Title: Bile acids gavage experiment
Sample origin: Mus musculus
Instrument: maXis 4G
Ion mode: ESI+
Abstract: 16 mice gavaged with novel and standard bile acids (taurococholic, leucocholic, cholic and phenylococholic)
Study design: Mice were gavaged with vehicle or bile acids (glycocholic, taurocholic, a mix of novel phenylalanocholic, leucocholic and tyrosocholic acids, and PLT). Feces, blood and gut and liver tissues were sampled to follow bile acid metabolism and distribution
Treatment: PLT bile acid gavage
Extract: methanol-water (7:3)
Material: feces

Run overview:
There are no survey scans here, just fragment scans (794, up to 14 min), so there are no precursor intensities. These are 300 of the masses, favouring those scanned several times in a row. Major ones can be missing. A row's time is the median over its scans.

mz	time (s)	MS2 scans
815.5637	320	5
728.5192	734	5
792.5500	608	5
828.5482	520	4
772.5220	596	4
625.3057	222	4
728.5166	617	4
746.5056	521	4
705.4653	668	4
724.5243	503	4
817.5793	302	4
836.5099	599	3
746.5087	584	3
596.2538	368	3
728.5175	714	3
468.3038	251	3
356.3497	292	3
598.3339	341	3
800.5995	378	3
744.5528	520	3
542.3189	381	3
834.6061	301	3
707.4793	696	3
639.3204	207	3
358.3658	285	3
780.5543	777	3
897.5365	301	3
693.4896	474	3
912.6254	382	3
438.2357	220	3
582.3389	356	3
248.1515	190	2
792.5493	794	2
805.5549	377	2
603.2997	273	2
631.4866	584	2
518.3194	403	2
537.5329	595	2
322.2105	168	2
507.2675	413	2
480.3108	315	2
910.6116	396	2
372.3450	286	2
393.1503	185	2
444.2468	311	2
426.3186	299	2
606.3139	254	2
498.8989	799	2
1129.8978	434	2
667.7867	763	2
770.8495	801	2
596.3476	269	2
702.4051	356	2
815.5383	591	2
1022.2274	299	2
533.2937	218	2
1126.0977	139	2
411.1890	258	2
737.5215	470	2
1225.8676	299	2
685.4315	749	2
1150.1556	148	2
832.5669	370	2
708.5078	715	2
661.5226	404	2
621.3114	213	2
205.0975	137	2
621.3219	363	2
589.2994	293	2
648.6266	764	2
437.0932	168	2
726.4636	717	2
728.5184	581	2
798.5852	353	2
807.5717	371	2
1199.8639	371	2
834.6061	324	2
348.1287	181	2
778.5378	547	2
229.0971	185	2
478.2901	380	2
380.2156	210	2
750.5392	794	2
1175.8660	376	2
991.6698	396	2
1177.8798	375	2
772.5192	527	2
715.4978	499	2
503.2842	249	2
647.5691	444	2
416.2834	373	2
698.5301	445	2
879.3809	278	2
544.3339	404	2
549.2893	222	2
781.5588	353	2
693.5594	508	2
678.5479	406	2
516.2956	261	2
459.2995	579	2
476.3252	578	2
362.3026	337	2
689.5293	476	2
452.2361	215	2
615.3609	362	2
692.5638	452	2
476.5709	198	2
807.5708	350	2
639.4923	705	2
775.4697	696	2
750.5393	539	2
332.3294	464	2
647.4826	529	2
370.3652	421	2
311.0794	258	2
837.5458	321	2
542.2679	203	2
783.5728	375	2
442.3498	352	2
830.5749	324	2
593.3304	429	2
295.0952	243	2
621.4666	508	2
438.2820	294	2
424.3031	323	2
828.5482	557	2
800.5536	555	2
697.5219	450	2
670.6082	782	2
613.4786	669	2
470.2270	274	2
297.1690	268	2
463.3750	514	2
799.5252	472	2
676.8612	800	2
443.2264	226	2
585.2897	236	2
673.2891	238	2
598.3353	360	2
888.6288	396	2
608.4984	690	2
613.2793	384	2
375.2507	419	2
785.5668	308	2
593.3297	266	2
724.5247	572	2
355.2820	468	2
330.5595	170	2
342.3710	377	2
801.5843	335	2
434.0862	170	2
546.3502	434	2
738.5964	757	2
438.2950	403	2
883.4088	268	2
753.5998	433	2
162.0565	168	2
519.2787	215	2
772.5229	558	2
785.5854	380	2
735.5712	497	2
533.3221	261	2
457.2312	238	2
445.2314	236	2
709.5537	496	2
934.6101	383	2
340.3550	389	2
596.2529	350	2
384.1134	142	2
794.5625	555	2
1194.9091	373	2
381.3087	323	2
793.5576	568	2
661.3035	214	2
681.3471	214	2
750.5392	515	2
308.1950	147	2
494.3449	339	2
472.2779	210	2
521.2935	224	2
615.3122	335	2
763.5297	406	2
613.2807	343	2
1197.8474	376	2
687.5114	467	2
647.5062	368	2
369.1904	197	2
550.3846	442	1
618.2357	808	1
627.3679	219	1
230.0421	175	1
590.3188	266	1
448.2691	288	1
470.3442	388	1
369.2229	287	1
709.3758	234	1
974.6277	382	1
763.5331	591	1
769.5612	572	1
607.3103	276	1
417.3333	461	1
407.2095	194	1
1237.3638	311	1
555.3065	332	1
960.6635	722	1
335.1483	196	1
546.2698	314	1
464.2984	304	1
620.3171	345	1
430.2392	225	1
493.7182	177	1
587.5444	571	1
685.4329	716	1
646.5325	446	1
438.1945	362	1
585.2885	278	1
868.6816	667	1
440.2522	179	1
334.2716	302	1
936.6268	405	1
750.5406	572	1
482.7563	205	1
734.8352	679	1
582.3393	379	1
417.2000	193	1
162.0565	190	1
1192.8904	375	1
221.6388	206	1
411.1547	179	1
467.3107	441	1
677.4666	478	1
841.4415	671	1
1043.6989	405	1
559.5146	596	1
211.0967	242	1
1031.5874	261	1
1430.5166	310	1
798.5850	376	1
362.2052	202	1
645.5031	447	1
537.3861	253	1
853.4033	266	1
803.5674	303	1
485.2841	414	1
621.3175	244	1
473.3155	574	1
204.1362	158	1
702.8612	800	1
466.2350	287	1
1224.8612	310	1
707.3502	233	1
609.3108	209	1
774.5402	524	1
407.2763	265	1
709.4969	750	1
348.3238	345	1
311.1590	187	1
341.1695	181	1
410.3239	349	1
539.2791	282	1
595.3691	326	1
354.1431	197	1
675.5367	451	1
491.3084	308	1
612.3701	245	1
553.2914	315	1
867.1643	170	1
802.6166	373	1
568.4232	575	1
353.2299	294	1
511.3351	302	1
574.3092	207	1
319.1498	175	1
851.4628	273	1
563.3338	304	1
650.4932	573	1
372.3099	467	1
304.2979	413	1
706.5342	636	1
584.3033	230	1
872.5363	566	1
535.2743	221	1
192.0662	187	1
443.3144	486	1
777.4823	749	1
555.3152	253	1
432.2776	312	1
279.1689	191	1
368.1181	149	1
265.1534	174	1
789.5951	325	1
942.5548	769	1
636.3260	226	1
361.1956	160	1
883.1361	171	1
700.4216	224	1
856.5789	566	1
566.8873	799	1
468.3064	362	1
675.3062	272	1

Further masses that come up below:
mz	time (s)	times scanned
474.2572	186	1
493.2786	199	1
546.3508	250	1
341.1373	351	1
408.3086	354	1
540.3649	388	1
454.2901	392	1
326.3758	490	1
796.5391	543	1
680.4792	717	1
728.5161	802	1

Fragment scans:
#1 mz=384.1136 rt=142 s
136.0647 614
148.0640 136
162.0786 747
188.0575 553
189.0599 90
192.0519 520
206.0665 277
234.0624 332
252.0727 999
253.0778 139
Level 3: C14H17N5O8 | [M+H]+ | S-N6-succinyladenosine or isomer | O=C(O)CC(Nc1ncnc2c1ncn2C1OC(CO)C(O)C1O)C(=O)O.
Peak formulas, by exact mass:
162.0786: C7H8N5+
188.0575: C8H6N5O+ loss of C6H12O7
252.0727: C9H10N5O4+ loss of C5H8O4

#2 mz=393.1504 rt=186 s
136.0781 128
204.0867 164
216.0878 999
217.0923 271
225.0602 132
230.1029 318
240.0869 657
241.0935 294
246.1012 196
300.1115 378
[M+H]+ of C16H20N6O6; best candidate, uncertain: COC(=O)NC(C(=O)OC)C(O)Cc1c(C)nc2n(C)c3nc[nH]c3c(=O)n12. (p = 0.68).
Peak formulas, by exact mass:
241.0935: C9H13N4O4+ loss of C7H8N2O2
300.1115: C14H14N5O3+ loss of C2H7NO3
Ranked candidates for C16H20N6O6 [M+H]+:
COC(=O)NC(C(=O)OC)C(O)Cc1c(C)nc2n(C)c3nc[nH]c3c(=O)n12 (68%)
something else (32%)

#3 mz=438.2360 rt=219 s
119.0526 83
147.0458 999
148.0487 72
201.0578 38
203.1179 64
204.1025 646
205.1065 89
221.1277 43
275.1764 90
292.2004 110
Likely Dicoumaroyl Spermidine, O=C(C=Cc1ccc(O)cc1)NCCCCNCCCNC(=O)C=Cc1ccc(O)cc1 (C25H31N3O4, [M+H]+). Some main peaks are unassigned, so the spectrum may be mixed.

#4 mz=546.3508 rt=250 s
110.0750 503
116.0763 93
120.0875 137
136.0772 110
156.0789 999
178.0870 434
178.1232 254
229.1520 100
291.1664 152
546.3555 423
[M+H]+ of C30H47N3O6; a weak lead is His-CA, CC(CCC(=O)NC(Cc1cnc[nH]1)C(=O)O)C1CCC2C3C(O)CC4CC(O)CCC4(C)C3CC(O)C12C or something close to it. (p = 0.56).
Peak formulas, by exact mass:
136.0772: C8H10NO+
178.0870: C10H12NO2+
178.1232: C11H16NO+
546.3555: precursor

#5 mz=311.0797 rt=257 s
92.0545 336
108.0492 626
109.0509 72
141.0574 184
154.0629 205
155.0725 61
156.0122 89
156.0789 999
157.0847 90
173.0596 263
Likely Sulfadimethoxine, COc1cc(NS(=O)(=O)c2ccc(N)cc2)nc(OC)n1 (C12H14N4O4S, [M+H]+). (p = 0.78).
Peak formulas, by exact mass:
108.0492: C3H10NOS+
156.0122: C6H6NO2S+ (*S(=O)(=O)c1ccc(N)cc1)
Ranked candidates for C12H14N4O4S [M+H]+:
Sulfadimethoxine, COc1cc(NS(=O)(=O)c2ccc(N)cc2)nc(OC)n1 (78%)
Sulfadoxine, COc1ncnc(NS(=O)(=O)c2ccc(N)cc2)c1OC (8%)
sulphamoprine, COc1cc(OC)nc(NS(=O)(=O)c2ccc(N)cc2)n1 (7%)
something else (7%)

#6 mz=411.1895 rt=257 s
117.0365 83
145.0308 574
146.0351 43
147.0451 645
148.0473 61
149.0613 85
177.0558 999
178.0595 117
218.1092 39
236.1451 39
Likely COc1cc(C=CC(=O)NCCCCNC(=O)C=Cc2ccc(O)cc2)ccc1O (C23H26N2O5, [M+H]+). (p = 0.77).
Peak formulas, by exact mass:
147.0451: C9H7O2+ coumaroyl acylium
149.0613: C9H9O2+
177.0558: C10H9O3+ feruloyl acylium
Ranked candidates for C23H26N2O5 [M+H]+:
COc1cc(C=CC(=O)NCCCCNC(=O)C=Cc2ccc(O)cc2)ccc1O (77%)
something else (23%)

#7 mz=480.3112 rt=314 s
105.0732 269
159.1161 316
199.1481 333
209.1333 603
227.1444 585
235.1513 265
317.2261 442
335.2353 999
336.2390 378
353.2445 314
Likely CSCCNC(=O)CCC(C)C1CCC2C3C(=O)CC4CC(O)CCC4(C)C3CC(O)C12C (C27H45NO4S, [M+H]+). (p = 0.71).
Peak formulas, by exact mass:
105.0732: C5H13S+
159.1161: C12H15+
199.1481: C15H19+
209.1333: C16H17+
227.1444: C16H19O+
235.1513: C15H23S+
317.2261: C24H29+
335.2353: C24H31O+
Ranked candidates for C27H45NO4S [M+H]+:
CSCCNC(=O)CCC(C)C1CCC2C3C(=O)CC4CC(O)CCC4(C)C3CC(O)C12C (71%)
something else (29%)

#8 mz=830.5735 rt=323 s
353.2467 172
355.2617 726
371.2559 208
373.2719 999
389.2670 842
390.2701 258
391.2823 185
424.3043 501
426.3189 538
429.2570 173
[2M+NH4]+ of C24H38O5; a weak lead is 3-alpha-7-beta-12-keto, CC(CCC(=O)O)C1CCC2C3C(O)CC4CC(O)CCC4(C)C3CC(=O)C12C or something close to it. (p = 0.59). Class: Steroids and steroid derivatives. Another ion of the same compound would help confirm this.
Peak formulas, by exact mass:
353.2467: C24H33O2+
355.2617: C24H35O2+
371.2559: C24H35O3+
373.2719: C24H37O3+
389.2670: C24H37O4+
391.2823: C24H39O4+
424.3043: C24H42NO5+
429.2570: C33H33+

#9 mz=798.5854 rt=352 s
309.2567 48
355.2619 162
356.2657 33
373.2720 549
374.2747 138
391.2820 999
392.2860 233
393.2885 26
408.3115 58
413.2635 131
Likely 12-Ketolithocholic acid, CC(CCC(=O)O)C1CCC2C3CCC4CC(O)CCC4(C)C3CC(=O)C12C or a close isomer (C24H38O4, [2M+NH4]+). Another ion of the same compound would help confirm this. (p = 0.77).
Peak formulas, by exact mass:
309.2567: C23H33+
355.2619: C24H35O2+
373.2720: C24H37O3+
391.2820: C24H39O4+
408.3115: C24H42NO4+

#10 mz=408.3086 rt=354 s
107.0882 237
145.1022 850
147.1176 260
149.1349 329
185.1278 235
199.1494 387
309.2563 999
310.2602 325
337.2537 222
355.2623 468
[M+NH4]+ of C24H38O4; best candidate, uncertain: 12-Ketolithocholic acid, CC(CCC(=O)O)C1CCC2C3CCC4CC(O)CCC4(C)C3CC(=O)C12C. (p = 0.57). Class: Steroids and steroid derivatives.
Peak formulas, by exact mass:
145.1022: C11H13+
147.1176: C11H15+
199.1494: C15H19+
309.2563: C23H33+
337.2537: C24H33O+
355.2623: C24H35O2+ loss of 2 H2O + NH3
Ranked candidates for C24H38O4 [M+NH4]+:
12-Ketolithocholic acid, CC(CCC(=O)O)C1CCC2C3CCC4CC(O)CCC4(C)C3CC(=O)C12C (57%)
7beta-Hydroxy-12-oxo-5beta-cholan-24-oic Acid, CC(CCC(=O)O)C1CCC2C3C(O)CC4CCCCC4(C)C3CC(=O)C12C (6%)
7alpha-hydroxy-3-oxo-5beta-cholan-24-oate, CC(CCC(=O)O)C1CCC2C3C(O)CC4CC(=O)CCC4(C)C3CCC12C (6%)
something else (31%)

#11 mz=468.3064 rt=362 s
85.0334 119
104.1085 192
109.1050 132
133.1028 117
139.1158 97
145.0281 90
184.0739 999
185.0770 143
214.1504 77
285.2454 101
LPC 14:0, C22H46NO7P, [M+H]+; lysophosphatidylcholine by its class-specific fragments.
Peak formulas, by exact mass:
104.1085: C5H14NO+
145.0281: C9H5O2+
184.0739: C5H15NO4P+

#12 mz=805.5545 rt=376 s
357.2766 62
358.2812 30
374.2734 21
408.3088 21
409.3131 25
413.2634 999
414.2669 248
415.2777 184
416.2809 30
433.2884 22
[M+Na]+ of C48H78O8; a weak lead is CC(CCC(=O)O)C1CCC2C3C(O)CC4CC(OC(=O)CCC(C)C5CCC6C7C(O)CC8CC(O)CCC8(C)C7CC(O)C56C)CCC4(C)C3CCC12C or something close to it. Another ion of the same compound would help confirm this. (p = 0.51).
Peak formulas, by exact mass:
413.2634: C24H38NaO4+

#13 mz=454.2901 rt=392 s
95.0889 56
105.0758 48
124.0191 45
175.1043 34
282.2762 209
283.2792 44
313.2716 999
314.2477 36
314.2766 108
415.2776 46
LPE 16:0, C21H44NO7P, [M+H]+; lysophosphatidylethanolamine by its class-specific fragments. Branching and the place of the chain on the backbone are not determined.
Peak formulas, by exact mass:
313.2716: C19H37O3+ loss of C2H8NO4P

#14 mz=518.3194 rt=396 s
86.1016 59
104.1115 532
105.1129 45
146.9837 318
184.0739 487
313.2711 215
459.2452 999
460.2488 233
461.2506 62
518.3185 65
[M+Na]+ of LPC 16:0, C24H50NO7P. (p = 0.95).
Peak formulas, by exact mass:
146.9837: C4H4O4P+
459.2452: C21H41NaO7P+ loss of C3H9N
518.3185: precursor

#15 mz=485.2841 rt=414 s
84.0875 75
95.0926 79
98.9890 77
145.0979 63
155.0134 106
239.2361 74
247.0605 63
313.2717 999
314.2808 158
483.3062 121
Probably LPG 16:0, C22H45O9P, as [M+H]+. (p = 0.74).
Peak formulas, by exact mass:
239.2361: C16H31O+
313.2717: C19H37O3+ loss of C3H9O6P

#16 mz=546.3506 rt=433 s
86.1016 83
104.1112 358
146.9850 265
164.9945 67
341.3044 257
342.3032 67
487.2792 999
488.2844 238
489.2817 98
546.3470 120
A weak lead: LPC 18:0, C26H54NO7P, [M+Na]+. (p = 0.53).
Peak formulas, by exact mass:
146.9850: C4H4O4P+
341.3044: C21H41O3+
342.3032: C20H40NO3+
487.2792: C23H45NaO7P+ loss of C3H9N

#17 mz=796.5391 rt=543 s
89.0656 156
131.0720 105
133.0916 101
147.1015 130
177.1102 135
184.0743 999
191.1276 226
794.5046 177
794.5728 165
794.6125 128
A weak lead: PC 36:5;O, C44H78NO9P, [M+H]+. This scan alone may not settle the call. (p = 0.68).
Peak formulas, by exact mass:
147.1015: C7H15O3+
184.0743: C5H15NO4P+
191.1276: C9H19O4+

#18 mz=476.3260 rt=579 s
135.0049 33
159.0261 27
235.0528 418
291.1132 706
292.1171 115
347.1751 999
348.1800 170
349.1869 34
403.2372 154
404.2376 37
[M+NH4]+ of C28H43O3P; best candidate, uncertain: bis(2,4-ditert-butylphenyl) hydrogen phosphite, CC(C)(C)c1ccc(OP(O)Oc2ccc(C(C)(C)C)cc2C(C)(C)C)c(C(C)(C)C)c1. (p = 0.58). Class: Benzene and substituted derivatives.
Peak formulas, by exact mass:
291.1132: C16H20O3P+ loss of C12H27N
347.1751: C20H28O3P+ loss of C8H19N
403.2372: C24H36O3P+ loss of C4H11N
Ranked candidates for C28H43O3P [M+NH4]+:
bis(2,4-ditert-butylphenyl) hydrogen phosphite, CC(C)(C)c1ccc(OP(O)Oc2ccc(C(C)(C)C)cc2C(C)(C)C)c(C(C)(C)C)c1 (58%)
something else (42%)

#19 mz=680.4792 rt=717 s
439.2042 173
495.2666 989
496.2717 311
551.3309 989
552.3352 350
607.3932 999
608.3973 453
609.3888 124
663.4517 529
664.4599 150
Likely Tris(2,4-di-tert-butylphenyl)phosphate, CC(C)(C)c1ccc(OP(=O)(Oc2ccc(C(C)(C)C)cc2C(C)(C)C)Oc2ccc(C(C)(C)C)cc2C(C)(C)C)c(C(C)(C)C)c1 (C42H63O4P, [M+NH4]+). (p = 0.80).
Peak formulas, by exact mass:
439.2042: C26H32O4P+
495.2666: C30H40O4P+ loss of C12H27N
551.3309: C34H48O4P+ loss of C8H19N
607.3932: C38H56O4P+ loss of C4H11N
663.4517: C42H64O4P+ loss of NH3
Ranked candidates for C42H63O4P [M+NH4]+:
Tris(2,4-di-tert-butylphenyl)phosphate, CC(C)(C)c1ccc(OP(=O)(Oc2ccc(C(C)(C)C)cc2C(C)(C)C)Oc2ccc(C(C)(C)C)cc2C(C)(C)C)c(C(C)(C)C)c1 (80%)
something else (20%)

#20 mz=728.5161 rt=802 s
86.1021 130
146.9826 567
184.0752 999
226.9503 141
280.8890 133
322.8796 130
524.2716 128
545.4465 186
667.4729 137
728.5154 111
Probably PC 32:3, C40H74NO8P, as [M+H]+. (p = 0.74).
Peak formulas, by exact mass:
184.0752: C12H10NO+
667.4729: C38H68O7P+ loss of C2H7NO
728.5154: precursor

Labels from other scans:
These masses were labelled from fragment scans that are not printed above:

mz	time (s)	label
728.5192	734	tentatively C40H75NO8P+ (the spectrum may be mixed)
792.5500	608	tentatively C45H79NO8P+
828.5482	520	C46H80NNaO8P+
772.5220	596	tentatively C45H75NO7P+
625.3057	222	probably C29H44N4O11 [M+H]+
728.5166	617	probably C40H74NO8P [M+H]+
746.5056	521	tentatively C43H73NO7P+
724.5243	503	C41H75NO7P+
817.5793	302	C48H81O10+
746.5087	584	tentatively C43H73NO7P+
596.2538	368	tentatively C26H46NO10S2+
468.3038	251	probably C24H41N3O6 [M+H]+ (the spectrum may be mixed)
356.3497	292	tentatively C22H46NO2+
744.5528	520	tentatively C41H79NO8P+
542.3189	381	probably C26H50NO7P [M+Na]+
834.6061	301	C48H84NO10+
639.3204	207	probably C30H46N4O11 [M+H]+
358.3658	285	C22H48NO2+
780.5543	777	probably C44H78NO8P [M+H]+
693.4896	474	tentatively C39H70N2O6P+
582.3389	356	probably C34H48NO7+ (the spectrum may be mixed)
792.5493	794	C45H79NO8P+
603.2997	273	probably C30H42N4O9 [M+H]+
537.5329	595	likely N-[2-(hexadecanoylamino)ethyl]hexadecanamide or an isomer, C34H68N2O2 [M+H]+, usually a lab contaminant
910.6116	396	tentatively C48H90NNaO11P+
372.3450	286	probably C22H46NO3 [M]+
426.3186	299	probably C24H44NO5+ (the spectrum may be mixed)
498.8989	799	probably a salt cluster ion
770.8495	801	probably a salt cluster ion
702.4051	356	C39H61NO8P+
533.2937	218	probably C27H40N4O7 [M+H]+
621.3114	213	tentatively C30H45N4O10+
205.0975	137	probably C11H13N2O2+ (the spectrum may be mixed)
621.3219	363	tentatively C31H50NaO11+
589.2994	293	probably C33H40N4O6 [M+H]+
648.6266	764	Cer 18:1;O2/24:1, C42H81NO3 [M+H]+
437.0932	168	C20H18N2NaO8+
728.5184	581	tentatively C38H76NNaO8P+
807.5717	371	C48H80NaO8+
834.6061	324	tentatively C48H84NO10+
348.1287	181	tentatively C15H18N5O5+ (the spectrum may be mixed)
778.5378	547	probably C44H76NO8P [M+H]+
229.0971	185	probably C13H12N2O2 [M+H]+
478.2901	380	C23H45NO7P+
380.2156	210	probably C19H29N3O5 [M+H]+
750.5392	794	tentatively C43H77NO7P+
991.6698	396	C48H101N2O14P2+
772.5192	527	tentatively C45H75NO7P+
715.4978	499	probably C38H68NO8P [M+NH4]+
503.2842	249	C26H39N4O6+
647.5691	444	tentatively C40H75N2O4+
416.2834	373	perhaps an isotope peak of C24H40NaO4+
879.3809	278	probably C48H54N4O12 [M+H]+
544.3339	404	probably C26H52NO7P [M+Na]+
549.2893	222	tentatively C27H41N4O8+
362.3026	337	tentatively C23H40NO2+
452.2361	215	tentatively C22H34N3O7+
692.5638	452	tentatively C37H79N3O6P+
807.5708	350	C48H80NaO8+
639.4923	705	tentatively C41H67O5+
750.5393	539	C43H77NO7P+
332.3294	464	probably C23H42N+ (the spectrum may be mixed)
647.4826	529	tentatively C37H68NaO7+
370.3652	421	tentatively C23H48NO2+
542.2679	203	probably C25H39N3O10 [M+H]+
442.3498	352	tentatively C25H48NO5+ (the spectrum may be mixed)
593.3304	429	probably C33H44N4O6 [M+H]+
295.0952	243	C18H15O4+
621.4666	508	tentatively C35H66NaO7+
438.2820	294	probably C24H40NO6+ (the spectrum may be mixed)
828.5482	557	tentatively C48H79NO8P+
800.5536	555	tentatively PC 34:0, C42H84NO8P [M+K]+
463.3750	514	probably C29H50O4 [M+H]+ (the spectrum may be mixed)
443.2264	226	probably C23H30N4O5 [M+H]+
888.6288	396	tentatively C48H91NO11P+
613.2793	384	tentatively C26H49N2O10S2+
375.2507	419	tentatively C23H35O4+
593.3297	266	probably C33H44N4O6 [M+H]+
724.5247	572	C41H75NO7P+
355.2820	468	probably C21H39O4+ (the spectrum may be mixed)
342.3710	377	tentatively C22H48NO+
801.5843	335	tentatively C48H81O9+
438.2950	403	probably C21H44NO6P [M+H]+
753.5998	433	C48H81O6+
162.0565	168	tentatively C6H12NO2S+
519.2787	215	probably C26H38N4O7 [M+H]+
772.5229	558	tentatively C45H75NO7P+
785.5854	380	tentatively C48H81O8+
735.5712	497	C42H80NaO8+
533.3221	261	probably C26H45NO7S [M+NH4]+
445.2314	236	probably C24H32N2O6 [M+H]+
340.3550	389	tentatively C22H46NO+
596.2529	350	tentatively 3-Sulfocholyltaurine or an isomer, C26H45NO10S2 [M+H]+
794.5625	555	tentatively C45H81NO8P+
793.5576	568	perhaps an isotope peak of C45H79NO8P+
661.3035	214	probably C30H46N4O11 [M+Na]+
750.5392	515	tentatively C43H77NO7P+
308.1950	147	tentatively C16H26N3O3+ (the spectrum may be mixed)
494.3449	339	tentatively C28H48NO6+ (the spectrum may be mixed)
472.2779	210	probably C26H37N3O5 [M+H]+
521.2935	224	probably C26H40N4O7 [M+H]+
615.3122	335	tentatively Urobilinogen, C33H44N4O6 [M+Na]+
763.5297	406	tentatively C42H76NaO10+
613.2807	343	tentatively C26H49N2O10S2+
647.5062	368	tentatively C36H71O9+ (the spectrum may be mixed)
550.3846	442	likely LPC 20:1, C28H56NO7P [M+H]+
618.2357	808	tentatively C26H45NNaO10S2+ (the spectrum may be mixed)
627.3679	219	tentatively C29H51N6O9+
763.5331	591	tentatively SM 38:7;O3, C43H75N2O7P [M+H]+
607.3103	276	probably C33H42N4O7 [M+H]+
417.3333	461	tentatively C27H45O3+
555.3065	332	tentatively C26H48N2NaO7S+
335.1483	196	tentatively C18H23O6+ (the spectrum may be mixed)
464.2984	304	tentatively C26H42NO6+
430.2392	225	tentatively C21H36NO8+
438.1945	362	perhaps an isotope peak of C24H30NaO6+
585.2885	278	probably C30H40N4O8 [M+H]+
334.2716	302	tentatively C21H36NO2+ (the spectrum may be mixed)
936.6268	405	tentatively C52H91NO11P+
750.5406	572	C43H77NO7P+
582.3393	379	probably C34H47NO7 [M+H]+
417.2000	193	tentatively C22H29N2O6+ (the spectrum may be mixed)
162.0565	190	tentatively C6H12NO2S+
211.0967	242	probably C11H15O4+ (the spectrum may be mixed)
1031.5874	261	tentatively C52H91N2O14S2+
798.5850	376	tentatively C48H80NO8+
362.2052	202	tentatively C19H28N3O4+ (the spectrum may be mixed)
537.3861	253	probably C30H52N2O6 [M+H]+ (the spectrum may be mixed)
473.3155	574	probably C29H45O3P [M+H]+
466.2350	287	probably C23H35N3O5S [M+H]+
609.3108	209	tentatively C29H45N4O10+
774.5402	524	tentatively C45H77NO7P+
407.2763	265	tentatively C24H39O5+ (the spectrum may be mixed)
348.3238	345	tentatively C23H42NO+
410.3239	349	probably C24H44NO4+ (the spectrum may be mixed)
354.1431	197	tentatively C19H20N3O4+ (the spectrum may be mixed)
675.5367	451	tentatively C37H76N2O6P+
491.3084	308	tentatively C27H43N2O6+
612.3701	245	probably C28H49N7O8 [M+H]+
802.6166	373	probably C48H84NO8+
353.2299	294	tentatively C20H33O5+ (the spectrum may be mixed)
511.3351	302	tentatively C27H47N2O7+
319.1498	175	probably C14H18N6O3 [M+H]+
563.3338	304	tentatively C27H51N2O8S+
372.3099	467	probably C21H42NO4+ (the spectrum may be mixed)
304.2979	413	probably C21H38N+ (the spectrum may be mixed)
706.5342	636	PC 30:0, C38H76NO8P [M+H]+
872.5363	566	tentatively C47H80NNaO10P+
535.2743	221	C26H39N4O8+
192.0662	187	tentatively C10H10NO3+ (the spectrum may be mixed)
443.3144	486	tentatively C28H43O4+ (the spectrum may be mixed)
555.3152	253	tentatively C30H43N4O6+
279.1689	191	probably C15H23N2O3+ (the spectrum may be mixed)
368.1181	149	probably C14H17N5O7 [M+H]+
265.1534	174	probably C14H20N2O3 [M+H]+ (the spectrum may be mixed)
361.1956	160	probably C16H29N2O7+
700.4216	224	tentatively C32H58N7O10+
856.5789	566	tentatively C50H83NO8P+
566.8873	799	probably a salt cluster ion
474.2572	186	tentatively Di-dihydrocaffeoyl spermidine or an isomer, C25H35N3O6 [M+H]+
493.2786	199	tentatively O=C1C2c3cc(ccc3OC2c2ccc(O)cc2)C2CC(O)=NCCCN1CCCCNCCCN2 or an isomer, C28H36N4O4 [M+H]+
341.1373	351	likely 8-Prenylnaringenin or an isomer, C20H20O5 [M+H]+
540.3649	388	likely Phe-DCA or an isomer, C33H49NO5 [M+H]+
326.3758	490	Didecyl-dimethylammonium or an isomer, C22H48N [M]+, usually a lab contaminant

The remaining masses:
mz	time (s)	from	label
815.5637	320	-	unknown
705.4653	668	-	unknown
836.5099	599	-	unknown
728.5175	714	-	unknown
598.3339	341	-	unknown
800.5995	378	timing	probably [M+NH4]+ of the molecule that gives 805.5549 (C48H78O8)
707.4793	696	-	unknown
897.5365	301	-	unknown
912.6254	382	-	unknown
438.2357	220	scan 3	likely Dicoumaroyl Spermidine, C25H31N3O4 [M+H]+ (the spectrum may be mixed)
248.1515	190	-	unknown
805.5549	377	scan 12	tentatively CC(CCC(=O)O)C1CCC2C3C(O)CC4CC(OC(=O)CCC(C)C5CCC6C7C(O)CC8CC(O)CCC8(C)C7CC(O)C56C)CCC4(C)C3CCC12C or an isomer, C48H78O8 [M+Na]+
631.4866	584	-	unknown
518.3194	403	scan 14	LPC 16:0, C24H50NO7P [M+Na]+
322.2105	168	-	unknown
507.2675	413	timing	probably [M+Na]+ of the molecule that gives 485.2841 (likely LPG 16:0)
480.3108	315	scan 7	likely CSCCNC(=O)CCC(C)C1CCC2C3C(=O)CC4CC(O)CCC4(C)C3CC(O)C12C, C27H45NO4S [M+H]+
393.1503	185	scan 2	tentatively COC(=O)NC(C(=O)OC)C(O)Cc1c(C)nc2n(C)c3nc[nH]c3c(=O)n12, C16H20N6O6 [M+H]+
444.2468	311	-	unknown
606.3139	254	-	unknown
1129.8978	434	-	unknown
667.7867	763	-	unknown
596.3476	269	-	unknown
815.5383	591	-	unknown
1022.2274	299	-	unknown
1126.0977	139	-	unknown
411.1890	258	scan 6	likely COc1cc(C=CC(=O)NCCCCNC(=O)C=Cc2ccc(O)cc2)ccc1O, C23H26N2O5 [M+H]+
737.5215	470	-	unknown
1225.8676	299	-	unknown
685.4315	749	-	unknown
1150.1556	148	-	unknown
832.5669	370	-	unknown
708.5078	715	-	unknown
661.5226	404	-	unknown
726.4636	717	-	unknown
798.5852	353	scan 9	likely 12-Ketolithocholic acid or an isomer, C24H38O4 [2M+NH4]+
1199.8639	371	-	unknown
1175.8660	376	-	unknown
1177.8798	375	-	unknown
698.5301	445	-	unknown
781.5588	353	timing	probably [2M+H]+ of the molecule that gives 798.5852 (likely 12-Ketolithocholic acid or an isomer)
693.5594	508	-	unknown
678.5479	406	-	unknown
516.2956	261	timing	probably [M+H]+ of the molecule that gives 533.3221 (C26H45NO7S)
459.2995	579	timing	probably [M+H]+ of the molecule that gives 476.3252 (C28H43O3P), usually a lab contaminant
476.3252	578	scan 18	tentatively bis(2,4-ditert-butylphenyl) hydrogen phosphite, C28H43O3P [M+NH4]+, usually a lab contaminant
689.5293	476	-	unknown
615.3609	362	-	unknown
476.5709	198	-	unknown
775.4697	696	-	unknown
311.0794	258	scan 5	likely Sulfadimethoxine, C12H14N4O4S [M+H]+, often an added standard
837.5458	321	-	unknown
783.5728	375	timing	probably [M+H]+ of the molecule that gives 805.5549 (C48H78O8)
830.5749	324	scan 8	tentatively 3-alpha-7-beta-12-keto or an isomer, C24H38O5 [2M+NH4]+
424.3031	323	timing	probably [M+NH4]+ of the molecule that gives 830.5749 (tentatively 3-alpha-7-beta-12-keto or an isomer)
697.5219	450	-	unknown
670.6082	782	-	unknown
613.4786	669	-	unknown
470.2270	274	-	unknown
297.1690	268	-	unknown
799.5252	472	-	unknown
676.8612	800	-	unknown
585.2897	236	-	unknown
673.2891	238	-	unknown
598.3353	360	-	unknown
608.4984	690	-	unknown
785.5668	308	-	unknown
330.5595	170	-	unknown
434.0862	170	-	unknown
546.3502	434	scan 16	tentatively LPC 18:0, C26H54NO7P [M+Na]+
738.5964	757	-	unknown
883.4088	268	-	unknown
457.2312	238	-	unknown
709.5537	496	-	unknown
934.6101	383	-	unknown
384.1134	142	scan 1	tentatively S-N6-succinyladenosine or an isomer, C14H17N5O8 [M+H]+
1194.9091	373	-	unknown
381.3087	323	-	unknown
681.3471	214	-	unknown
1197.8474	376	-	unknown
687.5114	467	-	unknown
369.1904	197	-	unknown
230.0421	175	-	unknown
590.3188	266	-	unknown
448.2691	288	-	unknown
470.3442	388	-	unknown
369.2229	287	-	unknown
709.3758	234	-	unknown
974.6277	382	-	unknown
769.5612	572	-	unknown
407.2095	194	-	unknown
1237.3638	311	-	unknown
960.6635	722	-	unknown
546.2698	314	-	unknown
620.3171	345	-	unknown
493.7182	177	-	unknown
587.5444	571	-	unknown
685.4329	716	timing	probably [M+Na]+ of the molecule that gives 680.4792 (likely Tris(2,4-di-tert-butylphenyl)phosphate), usually a lab contaminant
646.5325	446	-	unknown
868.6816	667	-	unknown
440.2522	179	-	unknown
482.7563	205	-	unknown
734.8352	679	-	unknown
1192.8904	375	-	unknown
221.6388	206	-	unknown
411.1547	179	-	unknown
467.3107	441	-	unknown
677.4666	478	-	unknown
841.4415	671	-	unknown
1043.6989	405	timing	probably [2M+H]+ of the molecule that gives 544.3339 (C26H52NO7P)
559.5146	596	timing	probably [M+Na]+ of the molecule that gives 537.5329 (likely N-[2-(hexadecanoylamino)ethyl]hexadecanamide or an isomer), usually a lab contaminant
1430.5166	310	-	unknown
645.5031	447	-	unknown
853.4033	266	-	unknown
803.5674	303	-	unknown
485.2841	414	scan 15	likely LPG 16:0, C22H45O9P [M+H]+
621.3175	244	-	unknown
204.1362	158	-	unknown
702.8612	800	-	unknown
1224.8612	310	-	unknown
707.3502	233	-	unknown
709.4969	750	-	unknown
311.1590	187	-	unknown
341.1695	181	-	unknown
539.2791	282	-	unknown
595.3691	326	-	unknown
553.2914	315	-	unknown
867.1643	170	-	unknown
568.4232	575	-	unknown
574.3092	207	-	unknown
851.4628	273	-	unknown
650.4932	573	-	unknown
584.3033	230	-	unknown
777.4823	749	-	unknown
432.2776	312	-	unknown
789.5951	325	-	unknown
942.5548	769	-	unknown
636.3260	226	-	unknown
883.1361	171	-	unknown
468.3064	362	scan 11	LPC 14:0, C22H46NO7P [M+H]+
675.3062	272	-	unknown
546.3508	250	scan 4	tentatively His-CA or an isomer, C30H47N3O6 [M+H]+
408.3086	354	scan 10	tentatively 12-Ketolithocholic acid, C24H38O4 [M+NH4]+
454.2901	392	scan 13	LPE 16:0, C21H44NO7P [M+H]+
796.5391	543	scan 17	tentatively PC 36:5;O, C44H78NO9P [M+H]+
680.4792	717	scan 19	likely Tris(2,4-di-tert-butylphenyl)phosphate, C42H63O4P [M+NH4]+, usually a lab contaminant
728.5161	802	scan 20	likely PC 32:3, C40H74NO8P [M+H]+

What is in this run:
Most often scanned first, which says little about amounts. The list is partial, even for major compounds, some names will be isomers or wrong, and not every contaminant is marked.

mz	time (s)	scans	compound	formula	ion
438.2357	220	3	likely Dicoumaroyl Spermidine (the spectrum may be mixed)	C25H31N3O4	[M+H]+
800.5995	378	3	tentatively CC(CCC(=O)O)C1CCC2C3C(O)CC4CC(OC(=O)CCC(C)C5CCC6C7C(O)CC8CC(O)CCC8(C)C7CC(O)C56C)CCC4(C)C3CCC12C or an isomer	C48H78O8	probably [M+NH4]+
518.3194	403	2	LPC 16:0	C24H50NO7P	[M+Na]+
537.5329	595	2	likely N-[2-(hexadecanoylamino)ethyl]hexadecanamide or an isomer, usually a lab contaminant	C34H68N2O2	[M+H]+
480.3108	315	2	likely CSCCNC(=O)CCC(C)C1CCC2C3C(=O)CC4CC(O)CCC4(C)C3CC(O)C12C	C27H45NO4S	[M+H]+
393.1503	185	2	tentatively COC(=O)NC(C(=O)OC)C(O)Cc1c(C)nc2n(C)c3nc[nH]c3c(=O)n12	C16H20N6O6	[M+H]+
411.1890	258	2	likely COc1cc(C=CC(=O)NCCCCNC(=O)C=Cc2ccc(O)cc2)ccc1O	C23H26N2O5	[M+H]+
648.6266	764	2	Cer 18:1;O2/24:1	C42H81NO3	[M+H]+
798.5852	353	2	likely 12-Ketolithocholic acid or an isomer	C24H38O4	[2M+NH4]+
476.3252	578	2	tentatively bis(2,4-ditert-butylphenyl) hydrogen phosphite, usually a lab contaminant	C28H43O3P	[M+NH4]+
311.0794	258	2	likely Sulfadimethoxine, often an added standard	C12H14N4O4S	[M+H]+
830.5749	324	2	tentatively 3-alpha-7-beta-12-keto or an isomer	C24H38O5	[2M+NH4]+
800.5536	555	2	tentatively PC 34:0	C42H84NO8P	[M+K]+
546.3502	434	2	tentatively LPC 18:0	C26H54NO7P	[M+Na]+
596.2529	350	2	tentatively 3-Sulfocholyltaurine or an isomer	C26H45NO10S2	[M+H]+
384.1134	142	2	tentatively S-N6-succinyladenosine or an isomer	C14H17N5O8	[M+H]+
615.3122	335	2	tentatively Urobilinogen	C33H44N4O6	[M+Na]+
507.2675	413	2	likely LPG 16:0	C22H45O9P	probably [M+Na]+
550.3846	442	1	likely LPC 20:1	C28H56NO7P	[M+H]+
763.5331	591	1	tentatively SM 38:7;O3	C43H75N2O7P	[M+H]+
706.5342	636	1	PC 30:0	C38H76NO8P	[M+H]+
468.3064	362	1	LPC 14:0	C22H46NO7P	[M+H]+
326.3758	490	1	Didecyl-dimethylammonium or an isomer, usually a lab contaminant	C22H48N	[M]+
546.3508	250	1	tentatively His-CA or an isomer	C30H47N3O6	[M+H]+
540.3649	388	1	likely Phe-DCA or an isomer	C33H49NO5	[M+H]+
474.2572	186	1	tentatively Di-dihydrocaffeoyl spermidine or an isomer	C25H35N3O6	[M+H]+
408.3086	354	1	tentatively 12-Ketolithocholic acid	C24H38O4	[M+NH4]+
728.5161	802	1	likely PC 32:3	C40H74NO8P	[M+H]+
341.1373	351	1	likely 8-Prenylnaringenin or an isomer	C20H20O5	[M+H]+
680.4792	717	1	likely Tris(2,4-di-tert-butylphenyl)phosphate, usually a lab contaminant	C42H63O4P	[M+NH4]+
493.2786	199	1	tentatively O=C1C2c3cc(ccc3OC2c2ccc(O)cc2)C2CC(O)=NCCCN1CCCCNCCCN2 or an isomer	C28H36N4O4	[M+H]+
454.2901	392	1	LPE 16:0	C21H44NO7P	[M+H]+
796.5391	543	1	tentatively PC 36:5;O	C44H78NO9P	[M+H]+